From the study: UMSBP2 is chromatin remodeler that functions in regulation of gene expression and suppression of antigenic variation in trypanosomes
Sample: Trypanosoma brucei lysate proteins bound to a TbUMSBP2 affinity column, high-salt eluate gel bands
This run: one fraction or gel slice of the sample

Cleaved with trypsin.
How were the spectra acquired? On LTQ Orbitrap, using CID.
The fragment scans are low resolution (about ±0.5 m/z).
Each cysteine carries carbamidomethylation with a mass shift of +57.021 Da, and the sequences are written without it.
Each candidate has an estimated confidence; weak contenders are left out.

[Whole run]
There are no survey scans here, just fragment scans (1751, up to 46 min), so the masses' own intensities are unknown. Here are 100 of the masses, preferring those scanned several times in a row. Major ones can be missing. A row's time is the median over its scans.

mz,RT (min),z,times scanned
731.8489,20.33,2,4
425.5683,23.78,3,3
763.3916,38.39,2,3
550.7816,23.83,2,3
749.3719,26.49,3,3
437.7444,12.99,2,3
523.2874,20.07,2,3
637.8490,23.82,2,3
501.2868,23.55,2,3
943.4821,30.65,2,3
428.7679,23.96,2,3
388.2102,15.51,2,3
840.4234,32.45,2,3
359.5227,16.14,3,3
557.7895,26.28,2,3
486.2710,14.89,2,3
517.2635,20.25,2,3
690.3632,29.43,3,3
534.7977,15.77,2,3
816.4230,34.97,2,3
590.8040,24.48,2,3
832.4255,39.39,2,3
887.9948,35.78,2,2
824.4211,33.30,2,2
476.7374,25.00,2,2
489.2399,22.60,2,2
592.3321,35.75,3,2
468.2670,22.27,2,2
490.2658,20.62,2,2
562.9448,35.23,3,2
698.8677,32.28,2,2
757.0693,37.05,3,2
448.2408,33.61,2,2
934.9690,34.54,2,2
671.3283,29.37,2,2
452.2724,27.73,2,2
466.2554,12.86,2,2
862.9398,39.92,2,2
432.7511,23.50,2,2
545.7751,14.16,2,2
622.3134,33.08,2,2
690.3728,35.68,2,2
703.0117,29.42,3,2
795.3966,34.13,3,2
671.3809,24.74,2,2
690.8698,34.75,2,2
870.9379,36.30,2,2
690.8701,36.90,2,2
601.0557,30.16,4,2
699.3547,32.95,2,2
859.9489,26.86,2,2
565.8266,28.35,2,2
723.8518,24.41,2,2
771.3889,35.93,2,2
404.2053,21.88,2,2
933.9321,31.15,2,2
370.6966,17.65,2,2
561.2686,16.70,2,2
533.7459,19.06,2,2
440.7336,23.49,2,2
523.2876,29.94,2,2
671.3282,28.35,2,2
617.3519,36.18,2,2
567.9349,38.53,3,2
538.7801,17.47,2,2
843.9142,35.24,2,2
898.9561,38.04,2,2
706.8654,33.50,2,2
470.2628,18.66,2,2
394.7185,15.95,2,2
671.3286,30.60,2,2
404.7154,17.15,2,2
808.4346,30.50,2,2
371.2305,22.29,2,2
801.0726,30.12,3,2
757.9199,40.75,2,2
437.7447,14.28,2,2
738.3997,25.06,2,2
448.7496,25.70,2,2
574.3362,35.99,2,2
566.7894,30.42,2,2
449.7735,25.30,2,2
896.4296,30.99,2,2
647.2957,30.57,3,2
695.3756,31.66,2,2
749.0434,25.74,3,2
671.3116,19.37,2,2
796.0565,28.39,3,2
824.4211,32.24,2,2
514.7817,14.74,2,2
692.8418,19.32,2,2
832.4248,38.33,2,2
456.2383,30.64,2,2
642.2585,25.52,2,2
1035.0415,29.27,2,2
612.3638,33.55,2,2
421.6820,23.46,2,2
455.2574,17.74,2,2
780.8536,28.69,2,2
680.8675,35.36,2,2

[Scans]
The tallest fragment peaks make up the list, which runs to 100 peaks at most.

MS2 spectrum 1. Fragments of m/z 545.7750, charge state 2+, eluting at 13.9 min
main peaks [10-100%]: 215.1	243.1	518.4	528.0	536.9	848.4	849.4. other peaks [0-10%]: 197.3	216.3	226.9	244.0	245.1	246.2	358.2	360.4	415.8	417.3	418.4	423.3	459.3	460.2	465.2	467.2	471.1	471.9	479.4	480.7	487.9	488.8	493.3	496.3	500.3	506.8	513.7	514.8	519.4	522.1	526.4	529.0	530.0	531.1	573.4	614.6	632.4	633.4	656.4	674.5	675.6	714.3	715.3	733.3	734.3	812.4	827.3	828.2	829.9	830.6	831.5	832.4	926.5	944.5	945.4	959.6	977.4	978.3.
Possible peptides: {"IEDTNTGNVK": "99%"}
Fragment matches:
mz,ion
215.1,a2
243.1,b2
358.2,b3
360.4,y3
417.3,y4
418.4,y4 M+1
459.3,b4
460.2,b4 M+1
518.4,y5
519.4,y5 M+1
536.9,prec-H2O(2+)
573.4,b5
632.4,y6
633.4,y6 M+1
656.4,b6-H2O
733.3,y7
734.3,y7 M+1
827.3,b8-H2O
828.2,b8-H2O M+1
830.6,y8-H2O
848.4,y8
849.4,y8 M+1
926.5,b9-H2O
944.5,b9
945.4,b9 M+1
977.4,y9
978.3,y9 M+1

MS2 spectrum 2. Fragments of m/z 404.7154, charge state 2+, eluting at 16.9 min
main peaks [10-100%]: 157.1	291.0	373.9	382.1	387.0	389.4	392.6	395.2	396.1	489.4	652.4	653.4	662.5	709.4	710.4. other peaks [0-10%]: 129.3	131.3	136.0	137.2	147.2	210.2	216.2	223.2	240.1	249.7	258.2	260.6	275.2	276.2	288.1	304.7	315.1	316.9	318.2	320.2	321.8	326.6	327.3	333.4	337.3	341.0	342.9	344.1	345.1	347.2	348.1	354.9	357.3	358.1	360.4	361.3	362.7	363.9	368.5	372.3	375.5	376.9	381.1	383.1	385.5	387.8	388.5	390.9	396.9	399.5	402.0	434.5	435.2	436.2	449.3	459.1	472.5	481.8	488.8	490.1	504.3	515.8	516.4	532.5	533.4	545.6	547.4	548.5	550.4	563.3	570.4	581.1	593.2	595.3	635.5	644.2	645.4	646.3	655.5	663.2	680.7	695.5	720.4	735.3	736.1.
Possible peptides: {"VGYNVEK": "99%"}
Fragment matches:
mz,ion
147.2,y1
157.1,b2
276.2,y2
395.2,prec-H2O(2+)
489.4,y4
645.4,b6-NH3
652.4,y5
653.4,y5 M+1
662.5,b6
709.4,y6
710.4,y6 M+1

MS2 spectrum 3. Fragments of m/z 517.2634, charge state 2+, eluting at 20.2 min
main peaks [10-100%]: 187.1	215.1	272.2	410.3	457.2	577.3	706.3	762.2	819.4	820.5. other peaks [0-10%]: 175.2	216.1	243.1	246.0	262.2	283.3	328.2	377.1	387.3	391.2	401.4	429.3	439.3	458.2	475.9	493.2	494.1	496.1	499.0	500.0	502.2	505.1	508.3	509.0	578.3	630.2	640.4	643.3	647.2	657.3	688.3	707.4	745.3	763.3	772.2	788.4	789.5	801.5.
Possible peptides: {"TLLEGEESR": "99%"}
Fragment matches:
mz,ion
187.1,a2
215.1,b2
262.2,y2
328.2,b3
391.2,y3
410.3,y7(2+)
439.3,b4-H2O
457.2,b4
458.2,b4 M+1
508.3,prec-H2O(2+)
577.3,y5
578.3,y5 M+1
688.3,y6-H2O
706.3,y6
707.4,y6 M+1
819.4,y7
820.5,y7 M+1

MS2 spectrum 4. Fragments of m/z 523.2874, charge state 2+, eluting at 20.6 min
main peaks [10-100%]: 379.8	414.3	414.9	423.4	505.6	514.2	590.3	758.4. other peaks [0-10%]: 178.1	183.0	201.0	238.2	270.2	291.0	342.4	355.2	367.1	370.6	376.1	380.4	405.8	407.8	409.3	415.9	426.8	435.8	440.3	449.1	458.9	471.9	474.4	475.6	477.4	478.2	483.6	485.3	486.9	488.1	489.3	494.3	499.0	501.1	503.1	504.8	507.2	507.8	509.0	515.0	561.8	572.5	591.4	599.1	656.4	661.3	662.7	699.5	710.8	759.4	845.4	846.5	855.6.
Possible peptides: {"LSSPATLNSR": "99%"}
Fragment matches:
mz,ion
270.2,b3-H2O
376.1,y3
379.8,y7(2+)
414.3,y8-H2O(2+)
423.4,y8(2+)
489.3,y4
514.2,prec-H2O(2+)
590.3,y5
591.4,y5 M+1
661.3,y6
758.4,y7
759.4,y7 M+1
845.4,y8
846.5,y8 M+1

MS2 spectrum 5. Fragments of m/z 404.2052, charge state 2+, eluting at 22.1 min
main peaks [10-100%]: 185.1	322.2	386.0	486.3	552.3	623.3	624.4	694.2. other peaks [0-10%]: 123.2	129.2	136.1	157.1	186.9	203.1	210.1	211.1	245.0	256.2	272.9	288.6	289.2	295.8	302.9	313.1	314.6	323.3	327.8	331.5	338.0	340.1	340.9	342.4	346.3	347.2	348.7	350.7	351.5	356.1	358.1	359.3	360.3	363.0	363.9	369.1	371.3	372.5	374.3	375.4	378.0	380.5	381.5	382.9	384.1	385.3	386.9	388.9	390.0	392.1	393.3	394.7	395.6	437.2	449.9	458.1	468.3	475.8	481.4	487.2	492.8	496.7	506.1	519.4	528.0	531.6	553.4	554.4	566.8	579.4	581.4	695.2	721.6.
Possible peptides: {"LAADDFR": "95%"}
Fragment matches:
mz,ion
185.1,b2
256.2,b3
322.2,y2
371.3,b4
372.5,b4 M+1
437.2,y3
468.3,b5-H2O
486.3,b5
487.2,b5 M+1
552.3,y4
553.4,y4 M+1
623.3,y5
624.4,y5 M+1
694.2,y6
695.2,y6 M+1

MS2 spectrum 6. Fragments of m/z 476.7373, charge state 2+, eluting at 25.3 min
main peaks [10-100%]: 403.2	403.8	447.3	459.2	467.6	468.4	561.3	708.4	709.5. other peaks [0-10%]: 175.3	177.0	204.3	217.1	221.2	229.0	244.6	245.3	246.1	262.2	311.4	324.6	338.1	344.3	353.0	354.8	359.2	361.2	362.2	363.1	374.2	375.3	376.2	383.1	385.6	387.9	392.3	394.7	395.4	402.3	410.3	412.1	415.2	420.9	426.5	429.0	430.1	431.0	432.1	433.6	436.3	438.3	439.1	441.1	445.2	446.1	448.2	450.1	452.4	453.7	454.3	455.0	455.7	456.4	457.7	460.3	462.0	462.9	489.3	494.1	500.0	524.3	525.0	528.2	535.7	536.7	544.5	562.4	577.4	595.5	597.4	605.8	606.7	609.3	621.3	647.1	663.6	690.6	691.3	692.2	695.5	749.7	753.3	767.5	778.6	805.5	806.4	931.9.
Possible peptides: {"FPFNANSR": "99%"}
Fragment matches:
mz,ion
217.1,a2
262.2,y2
354.8,y6(2+)
376.2,y3
392.3,b3
403.2,y7(2+)
447.3,y4
448.2,y4 M+1
467.6,prec-H2O(2+)
489.3,b4-NH3
561.3,y5
562.4,y5 M+1
577.4,b5
708.4,y6
709.5,y6 M+1
805.5,y7

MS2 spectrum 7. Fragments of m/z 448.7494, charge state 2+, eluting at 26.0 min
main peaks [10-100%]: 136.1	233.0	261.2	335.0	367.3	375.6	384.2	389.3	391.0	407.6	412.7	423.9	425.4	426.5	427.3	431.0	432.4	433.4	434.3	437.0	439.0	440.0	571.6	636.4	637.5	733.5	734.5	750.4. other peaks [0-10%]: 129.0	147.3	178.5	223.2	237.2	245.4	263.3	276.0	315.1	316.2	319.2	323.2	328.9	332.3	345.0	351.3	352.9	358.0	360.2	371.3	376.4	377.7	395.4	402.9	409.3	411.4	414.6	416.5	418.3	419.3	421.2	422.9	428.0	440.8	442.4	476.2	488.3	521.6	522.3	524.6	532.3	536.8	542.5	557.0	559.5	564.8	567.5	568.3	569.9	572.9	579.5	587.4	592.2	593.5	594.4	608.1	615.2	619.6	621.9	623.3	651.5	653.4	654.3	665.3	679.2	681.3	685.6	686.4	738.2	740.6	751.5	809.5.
Possible peptides: {"YPNLYVK": "95%"}
Fragment matches:
mz,ion
147.3,y1
261.2,b2
367.3,y6(2+)
409.3,y3
440.0,prec-H2O(2+)
488.3,b4
522.3,y4
636.4,y5
637.5,y5 M+1
651.5,b5
733.5,y6
734.5,y6 M+1
750.4,b6
751.5,b6 M+1

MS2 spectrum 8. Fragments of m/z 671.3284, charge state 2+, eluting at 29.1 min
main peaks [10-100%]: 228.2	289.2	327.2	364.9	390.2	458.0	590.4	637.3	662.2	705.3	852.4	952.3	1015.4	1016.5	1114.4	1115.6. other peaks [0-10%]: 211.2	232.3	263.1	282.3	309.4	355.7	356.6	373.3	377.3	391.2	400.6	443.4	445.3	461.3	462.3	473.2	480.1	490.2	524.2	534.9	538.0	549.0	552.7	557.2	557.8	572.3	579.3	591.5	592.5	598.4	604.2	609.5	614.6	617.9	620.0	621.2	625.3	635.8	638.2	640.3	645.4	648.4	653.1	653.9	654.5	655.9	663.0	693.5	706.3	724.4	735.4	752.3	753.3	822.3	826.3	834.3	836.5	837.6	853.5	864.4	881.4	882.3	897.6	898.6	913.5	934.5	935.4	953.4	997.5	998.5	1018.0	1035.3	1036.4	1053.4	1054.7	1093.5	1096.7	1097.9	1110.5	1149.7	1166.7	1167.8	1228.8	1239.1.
Possible peptides: {"INVYFDEATGGR": "99%"}
Fragment matches:
mz,ion
211.2,b2-NH3
228.2,b2
289.2,y3
327.2,b3
390.2,y4
391.2,y4 M+1
461.3,y5
462.3,a4
473.2,b4-NH3
490.2,b4
557.8,y10(2+)
572.3,y6-H2O
590.4,y6
591.5,y6 M+1
609.5,a5
637.3,b5
638.2,b5 M+1
662.2,prec-H2O(2+)
705.3,y7
706.3,y7 M+1
752.3,b6
753.3,b6 M+1
834.3,y8-H2O
852.4,y8
853.5,y8 M+1
864.4,b7-NH3
881.4,b7
882.3,b7 M+1
935.4,b8-NH3
952.3,b8
953.4,b8 M+1
997.5,y9-H2O
1015.4,y9
1016.5,y9 M+1
1053.4,b9
1110.5,b10
1114.4,y10
1115.6,y10 M+1

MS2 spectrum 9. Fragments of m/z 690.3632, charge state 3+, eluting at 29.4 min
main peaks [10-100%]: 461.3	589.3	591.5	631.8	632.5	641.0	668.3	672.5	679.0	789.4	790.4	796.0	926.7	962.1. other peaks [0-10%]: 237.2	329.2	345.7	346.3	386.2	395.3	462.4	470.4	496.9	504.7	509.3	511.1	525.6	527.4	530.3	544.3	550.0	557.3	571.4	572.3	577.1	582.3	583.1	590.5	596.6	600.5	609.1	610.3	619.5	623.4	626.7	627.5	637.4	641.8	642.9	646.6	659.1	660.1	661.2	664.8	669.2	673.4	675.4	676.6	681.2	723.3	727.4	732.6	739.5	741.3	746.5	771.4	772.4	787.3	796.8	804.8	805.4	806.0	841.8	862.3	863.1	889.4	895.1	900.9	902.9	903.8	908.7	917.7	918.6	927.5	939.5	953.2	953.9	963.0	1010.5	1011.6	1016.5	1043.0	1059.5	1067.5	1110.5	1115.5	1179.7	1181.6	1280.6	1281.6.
Possible peptides: {"TYPHLEVVAGNVVTQDQAK": "99%"}
Fragment matches:
mz,ion
237.2,a2
329.2,y3-NH3
461.3,y4
462.4,y4 M+1
530.3,y10(2+)
589.3,y5
590.5,y5 M+1
591.5,b11(2+)
631.8,b12-H2O(2+)
641.0,b12(2+)
741.3,b14(2+) or b6
789.4,y7
790.4,y7 M+1
796.0,b15-H2O(2+)
805.4,b15(2+)
926.7,b17(2+)
939.5,b8
953.2,b18-H2O(2+)
962.1,b18(2+)
1010.5,b9
1011.6,b9 M+1
1059.5,y10
1067.5,b10
1181.6,b11

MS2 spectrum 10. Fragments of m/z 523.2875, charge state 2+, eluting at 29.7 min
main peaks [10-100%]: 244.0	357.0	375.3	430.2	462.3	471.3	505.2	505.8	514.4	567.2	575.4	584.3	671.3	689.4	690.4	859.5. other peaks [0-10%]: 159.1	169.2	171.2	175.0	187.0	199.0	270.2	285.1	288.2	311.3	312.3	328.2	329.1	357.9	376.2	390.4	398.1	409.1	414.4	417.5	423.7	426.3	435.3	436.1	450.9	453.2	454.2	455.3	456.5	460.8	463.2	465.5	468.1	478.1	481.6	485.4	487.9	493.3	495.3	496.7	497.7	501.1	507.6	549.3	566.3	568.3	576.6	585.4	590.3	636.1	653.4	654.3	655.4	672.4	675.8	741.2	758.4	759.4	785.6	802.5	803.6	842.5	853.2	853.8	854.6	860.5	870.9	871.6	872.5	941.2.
Possible peptides: {"DAGLNLSSLR": "99%"}
Fragment matches:
mz,ion
159.1,a2
187.0,b2
244.0,b3
288.2,y2
329.1,a4
357.0,b4
357.9,b4 M+1
375.3,y3
376.2,y3 M+1
430.2,y8(2+)
454.2,b5-NH3
455.3,b5-NH3 M+1
462.3,y4
463.2,y4 M+1
471.3,b5
514.4,prec-H2O(2+)
566.3,b6-H2O
567.2,b6-NH3
568.3,b6-NH3 M+1
575.4,y5
576.6,y5 M+1
584.3,b6
585.4,b6 M+1
653.4,b7-H2O
654.3,b7-NH3
655.4,b7-NH3 M+1
671.3,b7
689.4,y6
690.4,y6 M+1
758.4,b8
759.4,b8 M+1
802.5,y7
803.6,y7 M+1
859.5,y8
860.5,y8 M+1

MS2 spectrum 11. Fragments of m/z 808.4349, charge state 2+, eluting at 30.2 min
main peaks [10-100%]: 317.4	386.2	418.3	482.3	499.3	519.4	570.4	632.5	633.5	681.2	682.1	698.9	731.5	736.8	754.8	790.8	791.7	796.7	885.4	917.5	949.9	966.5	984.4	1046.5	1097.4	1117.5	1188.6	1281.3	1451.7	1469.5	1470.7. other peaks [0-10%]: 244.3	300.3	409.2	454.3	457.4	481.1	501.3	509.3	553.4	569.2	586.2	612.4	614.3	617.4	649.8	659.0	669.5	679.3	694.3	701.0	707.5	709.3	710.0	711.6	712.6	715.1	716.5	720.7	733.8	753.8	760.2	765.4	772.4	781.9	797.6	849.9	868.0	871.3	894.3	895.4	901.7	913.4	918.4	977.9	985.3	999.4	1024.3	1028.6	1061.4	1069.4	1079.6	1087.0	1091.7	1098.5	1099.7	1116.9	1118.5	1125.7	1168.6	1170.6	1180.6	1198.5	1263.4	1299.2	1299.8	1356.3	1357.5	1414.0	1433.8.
Possible peptides: {"LADQAAEDAVLTTGIK": "99%"}
Fragment matches:
mz,ion
317.4,y3
418.3,y4
482.3,b5-NH3
499.3,b5
501.3,y5-H2O
519.4,y5
570.4,b6
614.3,y6-H2O
632.5,y6
633.5,y6 M+1
681.2,b7-H2O
682.1,b7-NH3
716.5,y14(2+)
731.5,y7
885.4,b9
917.5,y9
918.4,y9 M+1
966.5,b10-H2O
984.4,b10
985.3,b10 M+1
1028.6,y10-H2O
1046.5,y10
1079.6,b11-H2O
1097.4,b11
1098.5,b11 M+1
1099.7,y11-H2O
1117.5,y11
1118.5,y11 M+1
1180.6,b12-H2O
1188.6,y12
1198.5,b12
1451.7,b15-H2O
1469.5,b15
1470.7,b15 M+1

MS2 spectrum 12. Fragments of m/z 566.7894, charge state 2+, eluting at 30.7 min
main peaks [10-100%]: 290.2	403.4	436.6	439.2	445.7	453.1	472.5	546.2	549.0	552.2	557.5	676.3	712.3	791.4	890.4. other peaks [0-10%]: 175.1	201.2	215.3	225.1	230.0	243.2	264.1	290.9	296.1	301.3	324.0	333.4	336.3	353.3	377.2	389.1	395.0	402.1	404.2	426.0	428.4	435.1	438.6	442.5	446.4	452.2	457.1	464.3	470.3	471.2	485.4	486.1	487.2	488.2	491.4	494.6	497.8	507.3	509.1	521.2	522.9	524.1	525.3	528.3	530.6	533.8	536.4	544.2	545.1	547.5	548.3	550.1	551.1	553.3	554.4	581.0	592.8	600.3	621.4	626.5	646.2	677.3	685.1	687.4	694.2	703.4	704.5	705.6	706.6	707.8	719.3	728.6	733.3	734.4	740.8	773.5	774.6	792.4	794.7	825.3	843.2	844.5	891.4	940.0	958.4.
Possible peptides: {"EIVDLCLDR": "99%"}
Fragment matches:
mz,ion
175.1,y1
225.1,b2-H2O
243.2,b2
290.2,y2
403.4,y3
404.2,y3 M+1
439.2,b4-H2O
445.7,y7(2+)
546.2,y4-NH3
676.3,y5
677.3,y5 M+1
712.3,b6-H2O
791.4,y6
792.4,y6 M+1
890.4,y7
891.4,y7 M+1
958.4,b8

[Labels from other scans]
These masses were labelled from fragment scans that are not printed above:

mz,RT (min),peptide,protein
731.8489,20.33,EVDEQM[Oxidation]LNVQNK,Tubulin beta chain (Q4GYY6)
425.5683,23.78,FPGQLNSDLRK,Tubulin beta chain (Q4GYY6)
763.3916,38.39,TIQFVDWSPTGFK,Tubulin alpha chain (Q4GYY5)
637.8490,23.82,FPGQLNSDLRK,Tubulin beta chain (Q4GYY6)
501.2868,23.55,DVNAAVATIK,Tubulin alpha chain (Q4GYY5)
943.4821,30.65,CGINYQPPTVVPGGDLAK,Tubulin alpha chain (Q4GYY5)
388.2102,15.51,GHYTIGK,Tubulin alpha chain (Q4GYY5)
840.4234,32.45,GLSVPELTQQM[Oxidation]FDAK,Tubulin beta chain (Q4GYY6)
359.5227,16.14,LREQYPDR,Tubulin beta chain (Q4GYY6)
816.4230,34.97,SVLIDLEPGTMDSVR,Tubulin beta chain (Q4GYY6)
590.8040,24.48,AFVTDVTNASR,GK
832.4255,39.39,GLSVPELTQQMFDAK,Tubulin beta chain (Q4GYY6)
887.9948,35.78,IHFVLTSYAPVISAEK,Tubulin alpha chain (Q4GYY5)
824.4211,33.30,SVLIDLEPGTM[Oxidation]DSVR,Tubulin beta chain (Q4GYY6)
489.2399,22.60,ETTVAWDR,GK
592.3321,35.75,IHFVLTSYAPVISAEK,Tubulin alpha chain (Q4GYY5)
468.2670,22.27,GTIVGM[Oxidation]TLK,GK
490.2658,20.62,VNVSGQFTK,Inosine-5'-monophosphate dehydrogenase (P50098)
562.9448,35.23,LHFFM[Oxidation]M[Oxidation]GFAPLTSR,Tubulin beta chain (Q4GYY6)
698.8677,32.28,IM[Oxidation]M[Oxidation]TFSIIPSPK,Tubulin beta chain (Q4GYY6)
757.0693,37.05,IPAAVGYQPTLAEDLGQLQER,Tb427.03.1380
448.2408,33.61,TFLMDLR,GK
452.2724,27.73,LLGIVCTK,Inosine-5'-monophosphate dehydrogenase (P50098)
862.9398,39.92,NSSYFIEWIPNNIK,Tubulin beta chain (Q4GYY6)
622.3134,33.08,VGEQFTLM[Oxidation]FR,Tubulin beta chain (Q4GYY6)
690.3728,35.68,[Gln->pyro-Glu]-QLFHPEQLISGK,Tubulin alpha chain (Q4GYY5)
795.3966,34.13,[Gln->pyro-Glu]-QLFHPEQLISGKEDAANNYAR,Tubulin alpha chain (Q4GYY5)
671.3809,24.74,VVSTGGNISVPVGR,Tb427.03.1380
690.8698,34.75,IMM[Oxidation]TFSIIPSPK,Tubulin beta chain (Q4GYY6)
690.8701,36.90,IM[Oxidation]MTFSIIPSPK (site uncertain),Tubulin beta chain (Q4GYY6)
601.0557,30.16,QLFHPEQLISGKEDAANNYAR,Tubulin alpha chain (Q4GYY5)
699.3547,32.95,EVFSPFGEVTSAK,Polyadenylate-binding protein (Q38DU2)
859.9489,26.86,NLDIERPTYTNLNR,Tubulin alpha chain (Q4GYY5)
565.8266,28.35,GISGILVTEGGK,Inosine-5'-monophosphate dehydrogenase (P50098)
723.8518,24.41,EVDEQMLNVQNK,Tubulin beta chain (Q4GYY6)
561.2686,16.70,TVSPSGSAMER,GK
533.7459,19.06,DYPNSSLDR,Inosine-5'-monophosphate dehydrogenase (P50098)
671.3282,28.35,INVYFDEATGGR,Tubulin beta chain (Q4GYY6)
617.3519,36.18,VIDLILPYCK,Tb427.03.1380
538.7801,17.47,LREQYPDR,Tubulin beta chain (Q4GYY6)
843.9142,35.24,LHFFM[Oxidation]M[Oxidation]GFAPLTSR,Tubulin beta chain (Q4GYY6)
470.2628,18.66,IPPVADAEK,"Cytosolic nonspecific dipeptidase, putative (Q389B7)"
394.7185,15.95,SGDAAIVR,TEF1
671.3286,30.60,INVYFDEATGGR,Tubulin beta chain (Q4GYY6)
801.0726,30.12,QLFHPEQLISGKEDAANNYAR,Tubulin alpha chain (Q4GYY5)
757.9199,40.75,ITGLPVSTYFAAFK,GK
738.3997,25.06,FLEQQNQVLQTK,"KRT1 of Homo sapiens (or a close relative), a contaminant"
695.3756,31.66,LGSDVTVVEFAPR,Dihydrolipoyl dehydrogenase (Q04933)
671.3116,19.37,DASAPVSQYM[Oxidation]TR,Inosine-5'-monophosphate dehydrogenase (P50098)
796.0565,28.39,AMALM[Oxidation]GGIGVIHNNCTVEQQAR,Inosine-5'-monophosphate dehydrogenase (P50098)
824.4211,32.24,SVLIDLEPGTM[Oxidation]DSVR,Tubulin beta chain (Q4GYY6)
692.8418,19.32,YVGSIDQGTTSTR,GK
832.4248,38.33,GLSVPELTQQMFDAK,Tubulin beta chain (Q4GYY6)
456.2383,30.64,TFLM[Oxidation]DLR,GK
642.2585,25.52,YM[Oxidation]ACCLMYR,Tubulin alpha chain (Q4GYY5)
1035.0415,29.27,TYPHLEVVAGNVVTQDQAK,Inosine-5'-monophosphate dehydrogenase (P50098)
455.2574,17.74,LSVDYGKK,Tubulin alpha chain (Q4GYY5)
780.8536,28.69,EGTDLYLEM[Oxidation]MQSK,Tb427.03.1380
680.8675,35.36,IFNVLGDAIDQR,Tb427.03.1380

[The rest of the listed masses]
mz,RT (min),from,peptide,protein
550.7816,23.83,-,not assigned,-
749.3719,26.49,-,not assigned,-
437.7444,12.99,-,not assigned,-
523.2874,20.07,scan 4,LSSPATLNSR,"Trypsin (P00761) of Sus scrofa, a contaminant"
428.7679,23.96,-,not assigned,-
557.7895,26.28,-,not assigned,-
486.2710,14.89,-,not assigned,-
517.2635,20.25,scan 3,TLLEGEESR,"KRT1 of Homo sapiens (or a close relative), a contaminant"
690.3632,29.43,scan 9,TYPHLEVVAGNVVTQDQAK,Inosine-5'-monophosphate dehydrogenase (P50098)
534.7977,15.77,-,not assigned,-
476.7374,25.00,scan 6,FPFNANSR,Dihydrolipoyl dehydrogenase (Q04933)
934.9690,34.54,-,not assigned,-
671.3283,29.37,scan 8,INVYFDEATGGR,Tubulin beta chain (Q4GYY6)
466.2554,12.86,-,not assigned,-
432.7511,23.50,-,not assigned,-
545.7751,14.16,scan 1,IEDTNTGNVK,"Cytosolic nonspecific dipeptidase, putative (Q389B7)"
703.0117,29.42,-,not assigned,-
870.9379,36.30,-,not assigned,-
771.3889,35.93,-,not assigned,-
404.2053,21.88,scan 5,LAADDFR,"KRT10 of Homo sapiens (or a close relative), a contaminant"
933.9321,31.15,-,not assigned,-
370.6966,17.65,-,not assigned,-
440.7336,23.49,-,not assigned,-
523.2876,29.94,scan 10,DAGLNLSSLR,GK
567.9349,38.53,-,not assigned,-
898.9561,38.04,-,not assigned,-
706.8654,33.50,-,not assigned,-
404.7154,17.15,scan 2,VGYNVEK,TEF1
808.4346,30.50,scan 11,LADQAAEDAVLTTGIK,Tb427.03.1380
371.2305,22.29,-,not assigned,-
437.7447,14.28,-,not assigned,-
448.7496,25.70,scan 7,YPNLYVK,Polyadenylate-binding protein (Q38DU2)
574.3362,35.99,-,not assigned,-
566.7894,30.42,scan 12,EIVDLCLDR,Tubulin alpha chain (Q4GYY5)
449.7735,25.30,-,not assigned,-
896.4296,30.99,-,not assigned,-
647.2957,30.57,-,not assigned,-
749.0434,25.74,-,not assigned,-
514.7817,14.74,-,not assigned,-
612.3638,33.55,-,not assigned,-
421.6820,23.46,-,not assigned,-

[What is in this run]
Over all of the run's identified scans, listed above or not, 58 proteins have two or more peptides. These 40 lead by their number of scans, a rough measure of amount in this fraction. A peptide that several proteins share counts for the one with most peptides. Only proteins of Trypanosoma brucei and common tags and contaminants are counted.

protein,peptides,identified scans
"Tubulin beta chain (TB927.1.2330, Q4GYY6)",27,136
"Glycerol kinase, glycosomal (GK, Q9NJP9)",30,66
Inosine-5'-monophosphate dehydrogenase (P50098),30,64
"Tubulin alpha chain (TB927.1.2340, Q4GYY5)",24,61
"Inosine-5'-monophosphate dehydrogenase (Tb05.1P6.110, Q57ZS7)",26,49
"ATP synthase subunit beta, mitochondrial (Tb427.03.1380, Q9GPE9)",19,42
"Keratin, type II cytoskeletal 1 (KRT1, P04264, Homo sapiens), a common contaminant",27,39
Dihydrolipoyl dehydrogenase (Q04933),22,35
"Trypsin (P00761, Sus scrofa), a common contaminant",5,31
"Keratin, type I cytoskeletal 10 (KRT10, P13645, Homo sapiens), a common contaminant",23,30
"carboxypeptidase Taq (Tb11.02.0100, Q386R0)",22,28
"ATP-dependent 6-phosphofructokinase (pfk, O15648)",20,26
"RuvB-like helicase (Tb04.2L9.390, Q581V4)",16,23
"Elongation factor 1-alpha 1 (TEF1, P86934)",14,23
"Keratin, type I cytoskeletal 9 (KRT9, P35527, Homo sapiens), a common contaminant",13,23
"Polyadenylate-binding protein (Tb09.211.2150, Q38DU2)",17,21
"Cytosolic nonspecific dipeptidase, putative (Tb10.389.1480, Q389B7)",13,21
"Keratin, type II cytoskeletal 2 epidermal (KRT2, P35908, Homo sapiens), a common contaminant",16,19
"Hydroxymethylglutaryl-CoA synthase (Tb08.11J15.640, Q57YL2)",13,19
"RuvB-like helicase (Tb04.29M18.640, Q583J3)",13,18
"Nucleolar protein 56 (Tb08.10J17.600, Q580Z5)",13,16
"Probable eukaryotic initiation factor 4A (Tb10.61.2130, Q388E8)",14,14
"Uncharacterized protein (Tb06.30P15.360, Q586H9)",13,14
"Elongation factor TU, putative (Tb10.389.0070, Q388R1)",12,14
"T-complex protein 1 subunit alpha (Tb11.01.8510, Q381B0)",13,13
"Eukaryotic peptide chain release factor subunit 1 (ERF1, Q9NAX8)",11,13
"T-complex protein 1 subunit delta (Tb10.70.7050, Q38CD4)",11,11
"Ribosomal protein L3, putative (Tb04.2L9.1330, Q581Q2)",8,11
"Phosphotransferase (Tb10.70.5800, Q38C41)",9,10
"Chaperonin HSP60, mitochondrial (HSP60, Q37683)",9,9
Heat shock 70 kDa protein 4 (P11145),8,8
"RESC1/2 CYTH-like domain-containing protein (Tb07.22O10.680, Q57XL7)",8,8
"Alanine aminotransferase, putative (TB927.1.3950, Q4GYI2)",7,7
"histidine--tRNA ligase (Tb06.4M18.280, Q584V0)",7,7
"CCT-beta (Tb11.42.0003, Q386W9)",6,7
"Succinyl-CoA:3-ketoacid-coenzyme A transferase (Tb11.02.0290, Q386P1)",5,6
"Mitochondrial processing peptidase, beta subunit, putative (Tb05.28F8.230, Q57W51)",5,6
"Alpha-2-HS-glycoprotein (AHSG, P12763, Bos taurus), a common contaminant",5,5
"Importin subunit alpha (Tb06.5F5.40, Q583S0)",5,5
"Microtubule-associated protein 2 (Tb10.v4.0052, Q4FKN8)",3,5